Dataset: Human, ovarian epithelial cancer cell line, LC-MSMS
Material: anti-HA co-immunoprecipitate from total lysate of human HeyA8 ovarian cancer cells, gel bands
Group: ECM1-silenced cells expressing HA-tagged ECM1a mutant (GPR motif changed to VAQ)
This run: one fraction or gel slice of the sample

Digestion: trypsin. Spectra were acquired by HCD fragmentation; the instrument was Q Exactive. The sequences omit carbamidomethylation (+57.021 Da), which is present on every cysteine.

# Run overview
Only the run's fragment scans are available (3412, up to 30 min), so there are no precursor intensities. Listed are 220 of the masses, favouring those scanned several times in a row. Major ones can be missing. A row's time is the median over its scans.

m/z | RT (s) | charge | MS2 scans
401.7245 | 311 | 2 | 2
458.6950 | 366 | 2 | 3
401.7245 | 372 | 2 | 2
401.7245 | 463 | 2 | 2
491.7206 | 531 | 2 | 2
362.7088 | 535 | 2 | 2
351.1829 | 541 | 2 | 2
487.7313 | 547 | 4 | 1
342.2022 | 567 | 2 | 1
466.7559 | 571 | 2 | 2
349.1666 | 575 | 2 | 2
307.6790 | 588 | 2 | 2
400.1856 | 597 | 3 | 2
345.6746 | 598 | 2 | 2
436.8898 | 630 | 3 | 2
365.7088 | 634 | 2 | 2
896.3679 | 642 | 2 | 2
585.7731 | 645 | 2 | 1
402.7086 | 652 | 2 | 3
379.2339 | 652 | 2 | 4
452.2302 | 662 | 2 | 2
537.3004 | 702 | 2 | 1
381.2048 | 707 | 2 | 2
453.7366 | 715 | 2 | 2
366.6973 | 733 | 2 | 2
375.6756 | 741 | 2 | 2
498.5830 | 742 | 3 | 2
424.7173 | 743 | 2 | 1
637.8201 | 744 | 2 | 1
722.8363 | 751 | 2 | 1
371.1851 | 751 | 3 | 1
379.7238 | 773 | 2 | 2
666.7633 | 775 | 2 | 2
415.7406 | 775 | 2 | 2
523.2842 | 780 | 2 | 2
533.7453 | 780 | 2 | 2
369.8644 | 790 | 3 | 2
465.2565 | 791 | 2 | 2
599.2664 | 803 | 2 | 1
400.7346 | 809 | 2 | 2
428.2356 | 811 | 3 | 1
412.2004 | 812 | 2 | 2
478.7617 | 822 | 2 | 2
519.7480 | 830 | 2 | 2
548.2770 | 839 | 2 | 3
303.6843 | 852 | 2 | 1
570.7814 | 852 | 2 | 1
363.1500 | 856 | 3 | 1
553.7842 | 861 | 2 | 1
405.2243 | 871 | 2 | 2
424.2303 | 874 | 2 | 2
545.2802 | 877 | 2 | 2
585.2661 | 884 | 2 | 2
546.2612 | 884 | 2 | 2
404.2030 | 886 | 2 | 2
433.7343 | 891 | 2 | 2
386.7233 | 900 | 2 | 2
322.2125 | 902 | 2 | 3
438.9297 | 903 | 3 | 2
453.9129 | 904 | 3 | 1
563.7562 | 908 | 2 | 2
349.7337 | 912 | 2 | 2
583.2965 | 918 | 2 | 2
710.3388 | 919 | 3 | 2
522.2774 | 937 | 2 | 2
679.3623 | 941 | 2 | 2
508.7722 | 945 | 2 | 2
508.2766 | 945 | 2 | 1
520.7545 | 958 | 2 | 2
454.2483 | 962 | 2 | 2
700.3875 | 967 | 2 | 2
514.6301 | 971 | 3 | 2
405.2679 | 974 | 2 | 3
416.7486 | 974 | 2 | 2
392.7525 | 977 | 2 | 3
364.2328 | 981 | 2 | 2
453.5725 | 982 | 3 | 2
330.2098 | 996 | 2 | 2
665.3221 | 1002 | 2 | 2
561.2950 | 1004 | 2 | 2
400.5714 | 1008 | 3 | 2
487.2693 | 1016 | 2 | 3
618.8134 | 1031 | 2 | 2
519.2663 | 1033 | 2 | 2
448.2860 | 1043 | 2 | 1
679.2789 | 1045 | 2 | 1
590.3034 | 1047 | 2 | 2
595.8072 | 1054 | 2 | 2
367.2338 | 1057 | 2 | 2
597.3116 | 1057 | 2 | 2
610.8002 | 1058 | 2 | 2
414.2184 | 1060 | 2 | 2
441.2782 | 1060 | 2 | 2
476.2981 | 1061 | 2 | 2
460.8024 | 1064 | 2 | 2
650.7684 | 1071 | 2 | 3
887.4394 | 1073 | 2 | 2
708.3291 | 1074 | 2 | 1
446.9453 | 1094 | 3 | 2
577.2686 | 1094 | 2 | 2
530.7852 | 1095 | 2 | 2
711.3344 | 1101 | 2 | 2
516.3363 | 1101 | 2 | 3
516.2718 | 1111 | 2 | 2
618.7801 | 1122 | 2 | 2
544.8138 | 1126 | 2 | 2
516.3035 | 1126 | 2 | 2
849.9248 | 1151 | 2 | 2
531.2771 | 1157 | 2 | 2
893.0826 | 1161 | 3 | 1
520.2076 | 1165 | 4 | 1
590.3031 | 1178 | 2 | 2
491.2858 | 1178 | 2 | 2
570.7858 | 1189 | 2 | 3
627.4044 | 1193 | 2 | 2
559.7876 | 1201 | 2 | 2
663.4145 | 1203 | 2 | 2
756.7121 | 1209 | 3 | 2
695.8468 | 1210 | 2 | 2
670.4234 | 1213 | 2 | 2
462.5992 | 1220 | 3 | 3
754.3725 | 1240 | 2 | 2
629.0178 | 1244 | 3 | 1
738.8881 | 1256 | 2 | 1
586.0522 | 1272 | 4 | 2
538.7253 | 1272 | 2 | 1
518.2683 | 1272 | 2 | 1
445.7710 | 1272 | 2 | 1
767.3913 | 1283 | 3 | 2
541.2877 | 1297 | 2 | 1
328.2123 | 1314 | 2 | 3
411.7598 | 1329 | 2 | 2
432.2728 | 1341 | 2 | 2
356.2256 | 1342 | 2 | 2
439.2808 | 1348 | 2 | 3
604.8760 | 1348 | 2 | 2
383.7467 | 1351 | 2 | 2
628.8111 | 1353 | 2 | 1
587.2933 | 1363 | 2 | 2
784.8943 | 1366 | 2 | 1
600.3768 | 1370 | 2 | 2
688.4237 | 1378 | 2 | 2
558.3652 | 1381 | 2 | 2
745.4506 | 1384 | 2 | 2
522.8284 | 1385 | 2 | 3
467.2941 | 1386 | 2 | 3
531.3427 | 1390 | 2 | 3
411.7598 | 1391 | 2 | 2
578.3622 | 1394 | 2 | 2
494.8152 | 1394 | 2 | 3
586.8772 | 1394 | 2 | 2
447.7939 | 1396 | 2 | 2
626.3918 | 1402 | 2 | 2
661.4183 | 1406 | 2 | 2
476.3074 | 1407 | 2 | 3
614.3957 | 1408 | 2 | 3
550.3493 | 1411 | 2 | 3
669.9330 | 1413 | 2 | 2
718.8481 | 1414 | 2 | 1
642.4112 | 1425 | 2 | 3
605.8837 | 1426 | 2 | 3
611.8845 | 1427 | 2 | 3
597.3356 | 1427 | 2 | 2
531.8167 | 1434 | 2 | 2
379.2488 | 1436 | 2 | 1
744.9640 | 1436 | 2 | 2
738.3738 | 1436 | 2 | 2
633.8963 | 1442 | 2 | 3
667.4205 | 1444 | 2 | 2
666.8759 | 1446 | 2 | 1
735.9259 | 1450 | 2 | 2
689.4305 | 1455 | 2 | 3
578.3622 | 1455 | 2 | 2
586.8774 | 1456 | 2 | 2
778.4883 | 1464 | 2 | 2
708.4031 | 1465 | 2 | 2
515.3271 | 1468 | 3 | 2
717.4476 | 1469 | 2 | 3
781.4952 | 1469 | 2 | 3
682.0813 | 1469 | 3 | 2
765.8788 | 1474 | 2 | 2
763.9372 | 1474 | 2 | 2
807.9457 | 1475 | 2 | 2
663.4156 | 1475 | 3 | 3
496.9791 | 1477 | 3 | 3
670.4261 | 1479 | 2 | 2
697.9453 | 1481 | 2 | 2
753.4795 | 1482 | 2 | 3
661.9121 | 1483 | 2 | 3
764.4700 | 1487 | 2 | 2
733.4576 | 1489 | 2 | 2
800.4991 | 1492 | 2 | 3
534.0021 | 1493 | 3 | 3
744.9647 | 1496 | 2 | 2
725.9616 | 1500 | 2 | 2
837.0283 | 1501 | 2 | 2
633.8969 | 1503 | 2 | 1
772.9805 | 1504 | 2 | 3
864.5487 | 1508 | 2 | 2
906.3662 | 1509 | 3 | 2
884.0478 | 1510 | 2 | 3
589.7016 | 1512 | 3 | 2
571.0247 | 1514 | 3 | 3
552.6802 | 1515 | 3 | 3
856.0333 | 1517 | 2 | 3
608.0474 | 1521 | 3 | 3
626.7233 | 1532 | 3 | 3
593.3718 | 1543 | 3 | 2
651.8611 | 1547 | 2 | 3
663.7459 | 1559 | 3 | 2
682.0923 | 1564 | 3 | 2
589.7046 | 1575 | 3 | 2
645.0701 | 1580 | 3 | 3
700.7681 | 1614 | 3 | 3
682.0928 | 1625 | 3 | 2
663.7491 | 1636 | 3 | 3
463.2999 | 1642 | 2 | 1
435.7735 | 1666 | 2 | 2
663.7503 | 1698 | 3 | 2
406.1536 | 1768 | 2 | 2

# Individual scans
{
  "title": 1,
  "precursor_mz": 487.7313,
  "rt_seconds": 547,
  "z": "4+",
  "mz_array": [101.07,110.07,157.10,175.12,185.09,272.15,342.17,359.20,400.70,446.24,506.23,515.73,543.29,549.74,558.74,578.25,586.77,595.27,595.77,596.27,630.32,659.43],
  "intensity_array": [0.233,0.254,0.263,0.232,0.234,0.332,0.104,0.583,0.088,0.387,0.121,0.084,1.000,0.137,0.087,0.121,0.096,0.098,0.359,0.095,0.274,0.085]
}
Peptide: QSLGHGQHGSGSGQSPSPSR
Chance of being right: 0.90
Also possible: -
Source protein: Hornerin (HRNR, Q86YZ3), a common contaminant
Identified fragments:
101.07: a1
110.07: imm. H
157.10: internal SP-CO
175.12: y1
185.09: internal SP
272.15: y5++
342.17: y3-NH3
359.20: y3
446.24: y4
506.23: b5-NH3
543.29: y5
558.74: b12-NH3++
586.77: b13-H2O++
595.77: b13++
630.32: y6

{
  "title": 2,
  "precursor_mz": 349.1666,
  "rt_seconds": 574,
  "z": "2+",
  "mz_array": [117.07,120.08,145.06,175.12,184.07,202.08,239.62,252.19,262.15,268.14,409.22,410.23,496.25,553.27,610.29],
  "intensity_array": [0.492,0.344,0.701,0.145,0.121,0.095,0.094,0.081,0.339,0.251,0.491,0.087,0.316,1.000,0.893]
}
Peptide: SGGSFSR
Chance of being right: 0.99
Also possible: -
Source protein: Keratin, type I cytoskeletal 10 (KRT10, P13645) (or a close relative), a common contaminant
Identified fragments:
117.07: a2
120.08: imm. F
145.06: b2
175.12: y1
184.07: b3-H2O
202.08: b3
239.62: y4-H2O++
262.15: y2
268.14: y5-H2O++
409.22: y3
496.25: y4
553.27: y5
610.29: y6

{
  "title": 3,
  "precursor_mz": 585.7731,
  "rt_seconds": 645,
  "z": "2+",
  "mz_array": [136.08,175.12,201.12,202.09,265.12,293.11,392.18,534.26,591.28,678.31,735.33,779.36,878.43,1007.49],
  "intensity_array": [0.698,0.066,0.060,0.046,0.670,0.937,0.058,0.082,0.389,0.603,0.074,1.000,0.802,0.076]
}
Peptide: YEVTSGGGGTSR
Chance of being right: 0.99
Also possible: -
Source protein: Desmoplakin (DSP, P15924)
Identified fragments:
136.08: imm. Y
175.12: y1
201.12: internal VT
265.12: a2
293.11: b2
392.18: b3
534.26: y6
591.28: y7
678.31: y8
779.36: y9
878.43: y10

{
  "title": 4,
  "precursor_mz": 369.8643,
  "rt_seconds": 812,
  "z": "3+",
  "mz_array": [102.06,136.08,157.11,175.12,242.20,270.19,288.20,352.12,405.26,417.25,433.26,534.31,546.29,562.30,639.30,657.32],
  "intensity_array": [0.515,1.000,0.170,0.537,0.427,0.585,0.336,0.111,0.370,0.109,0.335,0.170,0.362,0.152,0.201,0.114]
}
Peptide: RLYEEEIR
Chance of being right: 0.99
Also possible: -
Source protein: Keratin, type II cuticular Hb3 (KRT83, P78385) (or a close relative), a common contaminant
Identified fragments:
102.06: imm. E
136.08: imm. Y
157.11: y1-H2O
175.12: y1
242.20: a2
270.19: b2
288.20: y2
405.26: a3
417.25: y3
433.26: b3
534.31: a4
546.29: y4
562.30: b4
657.32: y5-H2O

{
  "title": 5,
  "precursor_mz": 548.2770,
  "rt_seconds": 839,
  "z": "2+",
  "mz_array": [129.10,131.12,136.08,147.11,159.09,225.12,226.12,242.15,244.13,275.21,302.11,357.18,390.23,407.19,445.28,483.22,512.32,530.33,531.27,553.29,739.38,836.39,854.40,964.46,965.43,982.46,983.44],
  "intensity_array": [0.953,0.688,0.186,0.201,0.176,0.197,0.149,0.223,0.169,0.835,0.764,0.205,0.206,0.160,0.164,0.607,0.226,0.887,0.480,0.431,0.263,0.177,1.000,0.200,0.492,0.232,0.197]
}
Peptide: IQDWYDKK
Chance of being right: 0.99
Also possible: -
Source protein: Keratin, type I cytoskeletal 9 (KRT9, P35527) (or a close relative), a common contaminant
Identified fragments:
129.10: y1-H2O
136.08: imm. Y
147.11: y1
159.09: imm. W
225.12: b2-NH3
242.15: b2
244.13: internal DK
275.21: y2
302.11: internal DW
357.18: b3
390.23: y3
407.19: internal YDK
483.22: y7-NH3++
553.29: y4
739.38: y5
836.39: y6-H2O
854.40: y6
964.46: y7-H2O
965.43: y7-NH3
982.46: y7

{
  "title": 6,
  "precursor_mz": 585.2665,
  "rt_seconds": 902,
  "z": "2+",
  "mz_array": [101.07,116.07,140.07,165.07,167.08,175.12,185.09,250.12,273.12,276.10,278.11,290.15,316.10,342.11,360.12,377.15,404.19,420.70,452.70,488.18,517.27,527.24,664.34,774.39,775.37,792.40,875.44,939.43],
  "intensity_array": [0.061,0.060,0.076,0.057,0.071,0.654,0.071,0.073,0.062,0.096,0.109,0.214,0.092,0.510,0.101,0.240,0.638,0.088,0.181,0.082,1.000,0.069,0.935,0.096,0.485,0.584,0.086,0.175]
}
Peptide: ETM[+15.9949]QFLNDR
Chance of being right: 0.99
Also possible: -
Identified fragments:
101.07: imm. Q
175.12: y1
273.12: y2-NH3
276.10: internal M[+15.9949]Q
290.15: y2
360.12: b3-H2O
377.15: internal TM[+15.9949]Q
404.19: y3
488.18: b4-H2O
517.27: y4
664.34: y5
774.39: y6-H2O
775.37: y6-NH3
792.40: y6
875.44: y7-CH4SO
939.43: y7

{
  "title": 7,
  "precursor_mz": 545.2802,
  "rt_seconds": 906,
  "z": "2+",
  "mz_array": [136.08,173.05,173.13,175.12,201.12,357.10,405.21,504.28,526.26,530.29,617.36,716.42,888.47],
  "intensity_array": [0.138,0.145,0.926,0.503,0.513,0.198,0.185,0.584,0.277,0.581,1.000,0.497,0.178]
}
Peptide: DGSNVIVTER
Chance of being right: 0.99
Also possible: -
Source protein: Desmoglein-1 (DSG1, Q02413), a common contaminant
Identified fragments:
173.05: b2
173.13: internal VT-CO
175.12: y1
201.12: internal VT
357.10: b4-NH3
405.21: y3
504.28: y4
617.36: y5
716.42: y6

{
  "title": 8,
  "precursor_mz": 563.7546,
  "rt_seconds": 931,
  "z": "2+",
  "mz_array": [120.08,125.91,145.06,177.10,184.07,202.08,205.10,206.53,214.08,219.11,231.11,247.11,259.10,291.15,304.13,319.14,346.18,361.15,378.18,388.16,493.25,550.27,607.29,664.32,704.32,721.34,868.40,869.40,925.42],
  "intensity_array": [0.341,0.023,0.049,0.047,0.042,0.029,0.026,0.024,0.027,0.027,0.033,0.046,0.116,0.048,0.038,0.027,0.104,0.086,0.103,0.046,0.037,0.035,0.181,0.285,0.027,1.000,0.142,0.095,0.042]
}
Peptide: SGGGFGGGGFGGGR
Chance of being right: 0.99
Also possible: -
Source protein: Keratin, type II cytoskeletal 2 epidermal (KRT2, P35908) (or a close relative), a common contaminant
Identified fragments:
120.08: imm. F
145.06: b2
177.10: internal GF-CO
184.07: b3-H2O
202.08: b3
205.10: internal GF
231.11: a4
259.10: b4
319.14: internal GGGF
346.18: y4
388.16: b5-H2O
493.25: y5
550.27: y6
607.29: y7
664.32: y8
704.32: y9-NH3
721.34: y9
868.40: y10
925.42: y11

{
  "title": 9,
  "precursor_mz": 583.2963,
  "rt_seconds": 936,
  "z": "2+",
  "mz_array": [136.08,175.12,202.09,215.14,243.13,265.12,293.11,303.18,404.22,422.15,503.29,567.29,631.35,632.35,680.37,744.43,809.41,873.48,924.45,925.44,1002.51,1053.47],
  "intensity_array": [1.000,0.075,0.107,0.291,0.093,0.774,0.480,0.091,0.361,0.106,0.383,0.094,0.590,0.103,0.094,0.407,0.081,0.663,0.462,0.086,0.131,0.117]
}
Peptide: YEELQVTAGR
Chance of being right: 0.99
Also possible: -
Source protein: Keratin, type II cytoskeletal 6A (KRT6A, P02538) (or a close relative), a common contaminant
Identified fragments:
136.08: imm. Y
175.12: y1
215.14: internal EL-CO
243.13: internal EL
265.12: a2
293.11: b2
303.18: y3
404.22: y4
422.15: b3
503.29: y5
631.35: y6
744.43: y7
873.48: y8
1002.51: y9

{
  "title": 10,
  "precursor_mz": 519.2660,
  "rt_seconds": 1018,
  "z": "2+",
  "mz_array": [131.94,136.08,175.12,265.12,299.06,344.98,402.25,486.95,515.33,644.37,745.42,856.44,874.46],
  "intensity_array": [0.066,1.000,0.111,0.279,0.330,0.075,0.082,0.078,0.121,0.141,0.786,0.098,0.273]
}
Peptide: YETELNLR
Chance of being right: 0.99
Also possible: -
Source protein: Keratin, type I cytoskeletal 14 (KRT14, P02533) (or a close relative), a common contaminant
Identified fragments:
136.08: imm. Y
175.12: y1
265.12: a2
402.25: y3
515.33: y4
644.37: y5
745.42: y6
874.46: y7

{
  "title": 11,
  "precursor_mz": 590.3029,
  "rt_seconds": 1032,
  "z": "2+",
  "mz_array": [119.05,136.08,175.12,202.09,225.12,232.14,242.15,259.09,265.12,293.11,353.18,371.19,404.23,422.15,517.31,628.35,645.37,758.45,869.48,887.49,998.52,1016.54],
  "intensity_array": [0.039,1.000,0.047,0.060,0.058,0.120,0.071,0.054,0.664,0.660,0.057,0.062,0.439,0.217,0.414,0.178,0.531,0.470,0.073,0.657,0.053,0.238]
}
Peptide: YEELQITAGR
Chance of being right: 0.99
Also possible: -
Source protein: Keratin, type II cytoskeletal 1 (KRT1, P04264) (or a close relative), a common contaminant
Identified fragments:
136.08: imm. Y
175.12: y1
232.14: y2
242.15: internal LQ
259.09: internal EE
265.12: a2
293.11: b2
353.18: internal ELQ-H2O
371.19: internal ELQ
404.23: y4
422.15: b3
517.31: y5
628.35: y6-NH3
645.37: y6
758.45: y7
869.48: y8-H2O
887.49: y8
998.52: y9-H2O
1016.54: y9

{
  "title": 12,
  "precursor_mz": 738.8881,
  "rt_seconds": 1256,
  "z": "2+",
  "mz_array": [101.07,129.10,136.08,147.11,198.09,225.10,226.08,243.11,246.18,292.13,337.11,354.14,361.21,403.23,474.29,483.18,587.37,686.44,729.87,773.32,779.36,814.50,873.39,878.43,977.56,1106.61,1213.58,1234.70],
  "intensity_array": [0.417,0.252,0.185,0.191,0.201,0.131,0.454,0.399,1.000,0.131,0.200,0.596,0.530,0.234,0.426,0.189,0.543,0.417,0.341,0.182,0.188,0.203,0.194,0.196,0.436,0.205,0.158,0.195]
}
Peptide: QNQEYQVLLDVK
Chance of being right: 0.99
Also possible: -
Source protein: Keratin, type I cuticular Ha6 (KRT36, O76013) (or a close relative), a common contaminant
Identified fragments:
101.07: a1
129.10: y1-H2O
136.08: imm. Y
147.11: y1
225.10: b2-H2O
226.08: b2-NH3
243.11: b2
246.18: y2
292.13: internal YQ
354.14: b3-NH3
361.21: y3
474.29: y4
483.18: b4-NH3
587.37: y5
686.44: y6
773.32: b6-H2O
814.50: y7
977.56: y8
1106.61: y9
1213.58: b10-H2O

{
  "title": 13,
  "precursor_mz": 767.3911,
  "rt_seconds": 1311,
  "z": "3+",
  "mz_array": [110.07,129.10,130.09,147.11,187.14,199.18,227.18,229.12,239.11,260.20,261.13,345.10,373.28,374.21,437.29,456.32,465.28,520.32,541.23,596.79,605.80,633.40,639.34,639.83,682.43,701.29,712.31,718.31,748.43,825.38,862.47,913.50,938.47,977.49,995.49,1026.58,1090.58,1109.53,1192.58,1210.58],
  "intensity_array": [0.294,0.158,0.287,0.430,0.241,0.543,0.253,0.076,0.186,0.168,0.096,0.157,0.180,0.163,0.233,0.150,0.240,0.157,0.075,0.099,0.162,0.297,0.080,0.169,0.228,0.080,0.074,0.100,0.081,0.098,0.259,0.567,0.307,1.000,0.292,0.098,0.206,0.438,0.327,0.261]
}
Peptide: IITHPNFN[+0.9840]GNTLDNDIM[+15.9949]LIK
Chance of being right: 0.85
Also possible: IITHPN[+0.9840]FNGNTLDNDIM[+15.9949]LIK 0.10
Too few site-determining ions to place the modification firmly.
Source protein: Trypsin (P00761, Sus scrofa), a common contaminant
Identified fragments, assuming the first:
110.07: imm. H
129.10: y1-H2O
130.09: y1-NH3
147.11: y1
187.14: y3++
199.18: a2
227.18: b2
229.12: internal LD
239.11: internal TH
260.20: y2
261.13: internal IM[+15.9949]
345.10: internal DND
373.28: y3
374.21: internal IM[+15.9949]L
437.29: a4
456.32: y4-CH4SO
465.28: b4
520.32: y4
596.79: b11-H2O++
605.80: b11++
633.40: y5
748.43: y6
825.38: b15-H2O++
862.47: y7
913.50: y8-CH4SO
938.47: b8
977.49: y8
995.49: b9
1026.58: y9-CH4SO
1090.58: y9
1109.53: b10
1192.58: b11-H2O
1210.58: b11

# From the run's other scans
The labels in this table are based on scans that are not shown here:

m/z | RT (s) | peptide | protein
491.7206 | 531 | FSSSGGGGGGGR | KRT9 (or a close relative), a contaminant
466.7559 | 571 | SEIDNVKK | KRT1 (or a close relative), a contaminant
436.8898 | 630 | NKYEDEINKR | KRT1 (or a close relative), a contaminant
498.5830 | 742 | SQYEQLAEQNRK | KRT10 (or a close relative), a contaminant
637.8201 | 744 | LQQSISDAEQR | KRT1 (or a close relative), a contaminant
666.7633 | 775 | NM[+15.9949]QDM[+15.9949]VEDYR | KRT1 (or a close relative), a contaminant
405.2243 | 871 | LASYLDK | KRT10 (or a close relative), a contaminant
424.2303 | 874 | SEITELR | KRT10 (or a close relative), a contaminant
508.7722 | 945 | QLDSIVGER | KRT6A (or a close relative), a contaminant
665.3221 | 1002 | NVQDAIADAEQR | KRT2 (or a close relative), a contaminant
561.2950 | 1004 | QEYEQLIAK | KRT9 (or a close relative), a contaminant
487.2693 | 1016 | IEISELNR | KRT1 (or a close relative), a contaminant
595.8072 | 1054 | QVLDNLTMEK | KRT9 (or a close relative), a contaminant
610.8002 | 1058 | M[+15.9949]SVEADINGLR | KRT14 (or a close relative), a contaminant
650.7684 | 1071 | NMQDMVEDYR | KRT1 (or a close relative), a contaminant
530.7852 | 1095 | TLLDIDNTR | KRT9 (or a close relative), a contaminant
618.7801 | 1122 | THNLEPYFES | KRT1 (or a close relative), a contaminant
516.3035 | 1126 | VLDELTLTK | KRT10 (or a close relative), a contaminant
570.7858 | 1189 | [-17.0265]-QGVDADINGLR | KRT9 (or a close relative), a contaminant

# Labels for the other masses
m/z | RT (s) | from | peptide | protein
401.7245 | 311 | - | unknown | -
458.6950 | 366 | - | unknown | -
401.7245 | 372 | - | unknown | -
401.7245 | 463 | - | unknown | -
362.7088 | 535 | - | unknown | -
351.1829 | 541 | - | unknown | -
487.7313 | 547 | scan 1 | QSLGHGQHGSGSGQSPSPSR | HRNR, a contaminant
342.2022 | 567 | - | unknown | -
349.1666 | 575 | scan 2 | SGGSFSR | KRT10 (or a close relative), a contaminant
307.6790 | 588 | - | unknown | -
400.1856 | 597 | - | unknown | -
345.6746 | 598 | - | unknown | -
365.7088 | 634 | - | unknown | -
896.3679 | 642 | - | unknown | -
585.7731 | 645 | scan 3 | YEVTSGGGGTSR | DSP
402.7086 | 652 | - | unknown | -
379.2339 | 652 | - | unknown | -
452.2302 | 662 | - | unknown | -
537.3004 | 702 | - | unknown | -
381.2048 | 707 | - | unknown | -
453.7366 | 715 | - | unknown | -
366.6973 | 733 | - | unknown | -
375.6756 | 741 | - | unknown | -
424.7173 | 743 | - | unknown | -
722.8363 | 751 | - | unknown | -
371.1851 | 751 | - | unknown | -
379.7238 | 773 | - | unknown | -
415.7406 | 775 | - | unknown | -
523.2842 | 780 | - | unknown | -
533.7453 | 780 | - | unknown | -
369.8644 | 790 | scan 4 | RLYEEEIR | KRT83 (or a close relative), a contaminant
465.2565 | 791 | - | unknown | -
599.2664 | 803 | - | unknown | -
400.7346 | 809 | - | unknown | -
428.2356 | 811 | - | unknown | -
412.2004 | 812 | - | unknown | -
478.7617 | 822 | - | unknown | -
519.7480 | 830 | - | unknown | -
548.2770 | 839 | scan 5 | IQDWYDKK | KRT9 (or a close relative), a contaminant
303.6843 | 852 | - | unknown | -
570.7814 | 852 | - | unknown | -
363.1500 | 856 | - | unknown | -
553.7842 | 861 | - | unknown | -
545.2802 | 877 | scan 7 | DGSNVIVTER | DSG1, a contaminant
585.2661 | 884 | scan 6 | ETM[+15.9949]QFLNDR | -
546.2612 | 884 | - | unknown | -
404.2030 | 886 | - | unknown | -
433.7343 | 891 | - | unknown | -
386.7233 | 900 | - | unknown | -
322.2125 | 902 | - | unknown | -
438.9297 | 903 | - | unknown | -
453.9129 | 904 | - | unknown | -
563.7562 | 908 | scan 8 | SGGGFGGGGFGGGR | KRT2 (or a close relative), a contaminant
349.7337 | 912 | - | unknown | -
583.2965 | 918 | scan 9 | YEELQVTAGR | KRT6A (or a close relative), a contaminant
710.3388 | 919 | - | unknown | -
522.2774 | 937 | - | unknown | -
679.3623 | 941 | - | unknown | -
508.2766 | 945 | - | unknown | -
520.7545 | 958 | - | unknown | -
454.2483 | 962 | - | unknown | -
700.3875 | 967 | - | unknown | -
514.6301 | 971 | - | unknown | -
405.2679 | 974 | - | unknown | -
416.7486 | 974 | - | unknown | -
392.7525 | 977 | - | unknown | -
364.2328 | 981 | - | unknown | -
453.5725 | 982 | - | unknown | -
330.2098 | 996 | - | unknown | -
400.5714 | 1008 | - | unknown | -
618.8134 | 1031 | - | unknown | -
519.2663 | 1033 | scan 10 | YETELNLR | KRT14 (or a close relative), a contaminant
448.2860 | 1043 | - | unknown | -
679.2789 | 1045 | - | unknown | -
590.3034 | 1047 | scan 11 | YEELQITAGR | KRT1 (or a close relative), a contaminant
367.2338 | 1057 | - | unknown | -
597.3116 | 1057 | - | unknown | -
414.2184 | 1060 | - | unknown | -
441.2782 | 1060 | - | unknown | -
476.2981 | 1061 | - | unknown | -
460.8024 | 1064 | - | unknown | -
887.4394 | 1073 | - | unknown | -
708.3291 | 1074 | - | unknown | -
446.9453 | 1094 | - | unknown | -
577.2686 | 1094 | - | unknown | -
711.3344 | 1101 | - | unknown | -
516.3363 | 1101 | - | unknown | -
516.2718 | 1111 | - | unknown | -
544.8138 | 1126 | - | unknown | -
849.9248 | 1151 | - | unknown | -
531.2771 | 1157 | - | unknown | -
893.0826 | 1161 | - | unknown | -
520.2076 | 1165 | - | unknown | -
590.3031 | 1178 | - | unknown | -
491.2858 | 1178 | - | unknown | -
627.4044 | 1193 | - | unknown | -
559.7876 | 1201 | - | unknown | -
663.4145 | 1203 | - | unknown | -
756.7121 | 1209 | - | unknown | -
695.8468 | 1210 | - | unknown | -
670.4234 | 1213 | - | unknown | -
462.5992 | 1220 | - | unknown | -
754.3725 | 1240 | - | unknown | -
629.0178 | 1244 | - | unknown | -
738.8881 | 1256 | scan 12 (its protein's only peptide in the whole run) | QNQEYQVLLDVK | KRT36 (or a close relative), a contaminant (rests on one peptide)
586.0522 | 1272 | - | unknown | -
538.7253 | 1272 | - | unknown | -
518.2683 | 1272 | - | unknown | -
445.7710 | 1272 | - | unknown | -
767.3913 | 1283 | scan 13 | IITHPNFN[+0.9840]GNTLDNDIM[+15.9949]LIK (site uncertain) | Trypsin (P00761) of Sus scrofa, a contaminant
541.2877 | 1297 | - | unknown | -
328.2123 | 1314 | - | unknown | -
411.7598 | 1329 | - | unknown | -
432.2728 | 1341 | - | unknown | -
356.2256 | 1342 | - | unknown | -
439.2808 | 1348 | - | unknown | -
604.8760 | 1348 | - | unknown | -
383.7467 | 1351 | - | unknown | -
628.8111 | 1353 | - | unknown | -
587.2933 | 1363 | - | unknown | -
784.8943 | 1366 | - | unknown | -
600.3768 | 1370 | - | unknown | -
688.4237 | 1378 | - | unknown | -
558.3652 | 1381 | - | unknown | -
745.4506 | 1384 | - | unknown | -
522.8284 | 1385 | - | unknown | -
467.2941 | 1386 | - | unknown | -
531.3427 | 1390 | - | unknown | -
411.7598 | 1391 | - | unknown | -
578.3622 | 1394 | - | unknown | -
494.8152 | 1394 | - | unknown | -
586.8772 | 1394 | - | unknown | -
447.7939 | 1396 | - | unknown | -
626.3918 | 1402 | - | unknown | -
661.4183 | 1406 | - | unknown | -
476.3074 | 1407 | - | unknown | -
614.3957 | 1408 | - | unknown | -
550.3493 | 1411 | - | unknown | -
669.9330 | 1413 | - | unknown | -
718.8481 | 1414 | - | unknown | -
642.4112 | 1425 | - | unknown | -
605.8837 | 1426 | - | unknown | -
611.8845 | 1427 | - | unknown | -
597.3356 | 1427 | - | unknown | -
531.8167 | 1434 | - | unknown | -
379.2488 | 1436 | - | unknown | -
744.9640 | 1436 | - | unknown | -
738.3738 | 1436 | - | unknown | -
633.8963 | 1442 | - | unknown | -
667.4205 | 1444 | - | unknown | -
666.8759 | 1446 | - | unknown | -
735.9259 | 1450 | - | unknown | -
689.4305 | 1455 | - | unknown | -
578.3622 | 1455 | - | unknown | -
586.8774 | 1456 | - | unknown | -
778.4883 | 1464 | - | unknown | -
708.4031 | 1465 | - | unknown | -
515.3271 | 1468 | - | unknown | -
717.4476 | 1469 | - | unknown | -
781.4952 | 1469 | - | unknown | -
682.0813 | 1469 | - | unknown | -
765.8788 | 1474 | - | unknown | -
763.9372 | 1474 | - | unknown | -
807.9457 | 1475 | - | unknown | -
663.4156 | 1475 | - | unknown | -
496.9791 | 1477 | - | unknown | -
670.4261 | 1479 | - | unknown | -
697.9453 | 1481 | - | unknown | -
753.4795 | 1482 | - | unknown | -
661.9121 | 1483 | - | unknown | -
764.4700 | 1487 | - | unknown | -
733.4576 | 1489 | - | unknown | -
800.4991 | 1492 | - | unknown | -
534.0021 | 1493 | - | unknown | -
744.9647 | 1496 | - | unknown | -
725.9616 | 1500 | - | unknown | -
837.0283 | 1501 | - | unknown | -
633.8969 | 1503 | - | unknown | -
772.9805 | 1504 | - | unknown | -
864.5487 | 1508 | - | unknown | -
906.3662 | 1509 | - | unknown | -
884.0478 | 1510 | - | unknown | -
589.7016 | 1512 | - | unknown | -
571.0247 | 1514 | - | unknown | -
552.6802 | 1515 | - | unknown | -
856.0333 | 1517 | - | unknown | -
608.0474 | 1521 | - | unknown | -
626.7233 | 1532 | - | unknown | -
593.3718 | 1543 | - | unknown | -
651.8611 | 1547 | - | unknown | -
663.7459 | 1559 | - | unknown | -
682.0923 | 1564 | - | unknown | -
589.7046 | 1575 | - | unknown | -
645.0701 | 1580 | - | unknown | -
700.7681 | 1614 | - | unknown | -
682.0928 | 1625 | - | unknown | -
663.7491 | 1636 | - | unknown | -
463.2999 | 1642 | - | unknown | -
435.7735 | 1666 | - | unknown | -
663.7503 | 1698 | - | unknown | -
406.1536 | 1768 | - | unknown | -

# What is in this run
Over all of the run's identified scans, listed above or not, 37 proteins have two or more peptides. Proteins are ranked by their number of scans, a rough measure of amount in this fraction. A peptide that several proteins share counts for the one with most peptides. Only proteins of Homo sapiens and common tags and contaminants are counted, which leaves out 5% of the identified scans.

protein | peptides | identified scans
Keratin, type II cytoskeletal 1 (KRT1, P04264), a common contaminant | 45 | 57
Keratin, type I cytoskeletal 10 (KRT10, P13645), a common contaminant | 27 | 33
Keratin, type I cytoskeletal 9 (KRT9, P35527), a common contaminant | 24 | 32
Hornerin (HRNR, Q86YZ3), a common contaminant | 23 | 28
Keratin, type II cytoskeletal 2 epidermal (KRT2, P35908), a common contaminant | 20 | 25
Keratin, type I cytoskeletal 14 (KRT14, P02533), a common contaminant | 17 | 22
Trypsin (P00761, Sus scrofa), a common contaminant | 11 | 16
Junction plakoglobin (JUP, P14923) | 14 | 14
Desmoplakin (DSP, P15924) | 13 | 13
Annexin A2 (ANXA2, P07355) | 12 | 13
Keratin, type II cytoskeletal 5 (KRT5, P13647), a common contaminant | 12 | 12
Glyceraldehyde-3-phosphate dehydrogenase (GAPDH, P04406) | 9 | 11
Albumin (ALB, P02768) | 10 | 10
Desmoglein-1 (DSG1, Q02413), a common contaminant | 10 | 10
Annexin A1 (ANXA1, P04083) | 8 | 9
Keratin, type II cytoskeletal 6A (KRT6A, P02538) (or a close relative), a common contaminant | 6 | 7
Keratin, type I cytoskeletal 16 (KRT16, P08779), a common contaminant | 6 | 7
Keratin, type II cytoskeletal 78 (KRT78, Q8N1N4), a common contaminant | 6 | 6
Keratin, type II cuticular Hb3 (KRT83, P78385) (or a close relative), a common contaminant | 5 | 6
Heterogeneous nuclear ribonucleoproteins A2/B1 (HNRNPA2B1, P22626) | 5 | 6
Actin, cytoplasmic 1 (ACTB, P60709) (or a close relative) | 5 | 5
Arginase-1 (ARG1, P05089) | 5 | 5
Protein-glutamine gamma-glutamyltransferase E (TGM3, Q08188) | 4 | 4
L-lactate dehydrogenase B chain (LDHB, P07195) | 4 | 4
Fatty acid-binding protein 5 (FABP5, Q01469) | 4 | 4
Filaggrin-2 (FLG2, Q5D862), a common contaminant | 4 | 4
Serpin B12 (SERPINB12, Q96P63) | 4 | 4
Heterogeneous nuclear ribonucleoprotein A1 (HNRNPA1, P09651) (or a close relative) | 3 | 4
Plakophilin-1 (PKP1, Q13835) | 3 | 3
Desmocollin-1 (DSC1, Q08554), a common contaminant | 3 | 3
Caspase-14 (CASP14, P31944), a common contaminant | 3 | 3
Annexin A5 (ANXA5, P08758) | 3 | 3
Dermcidin (DCD, P81605), a common contaminant | 2 | 3
Protein POF1B (POF1B, Q8WVV4) | 2 | 2
Keratin, type I cytoskeletal 17 (KRT17, Q04695), a common contaminant | 2 | 2
Peroxiredoxin-1 (PRDX1, Q06830) (or a close relative) | 2 | 2
Cystatin-A (CSTA, P01040) | 2 | 2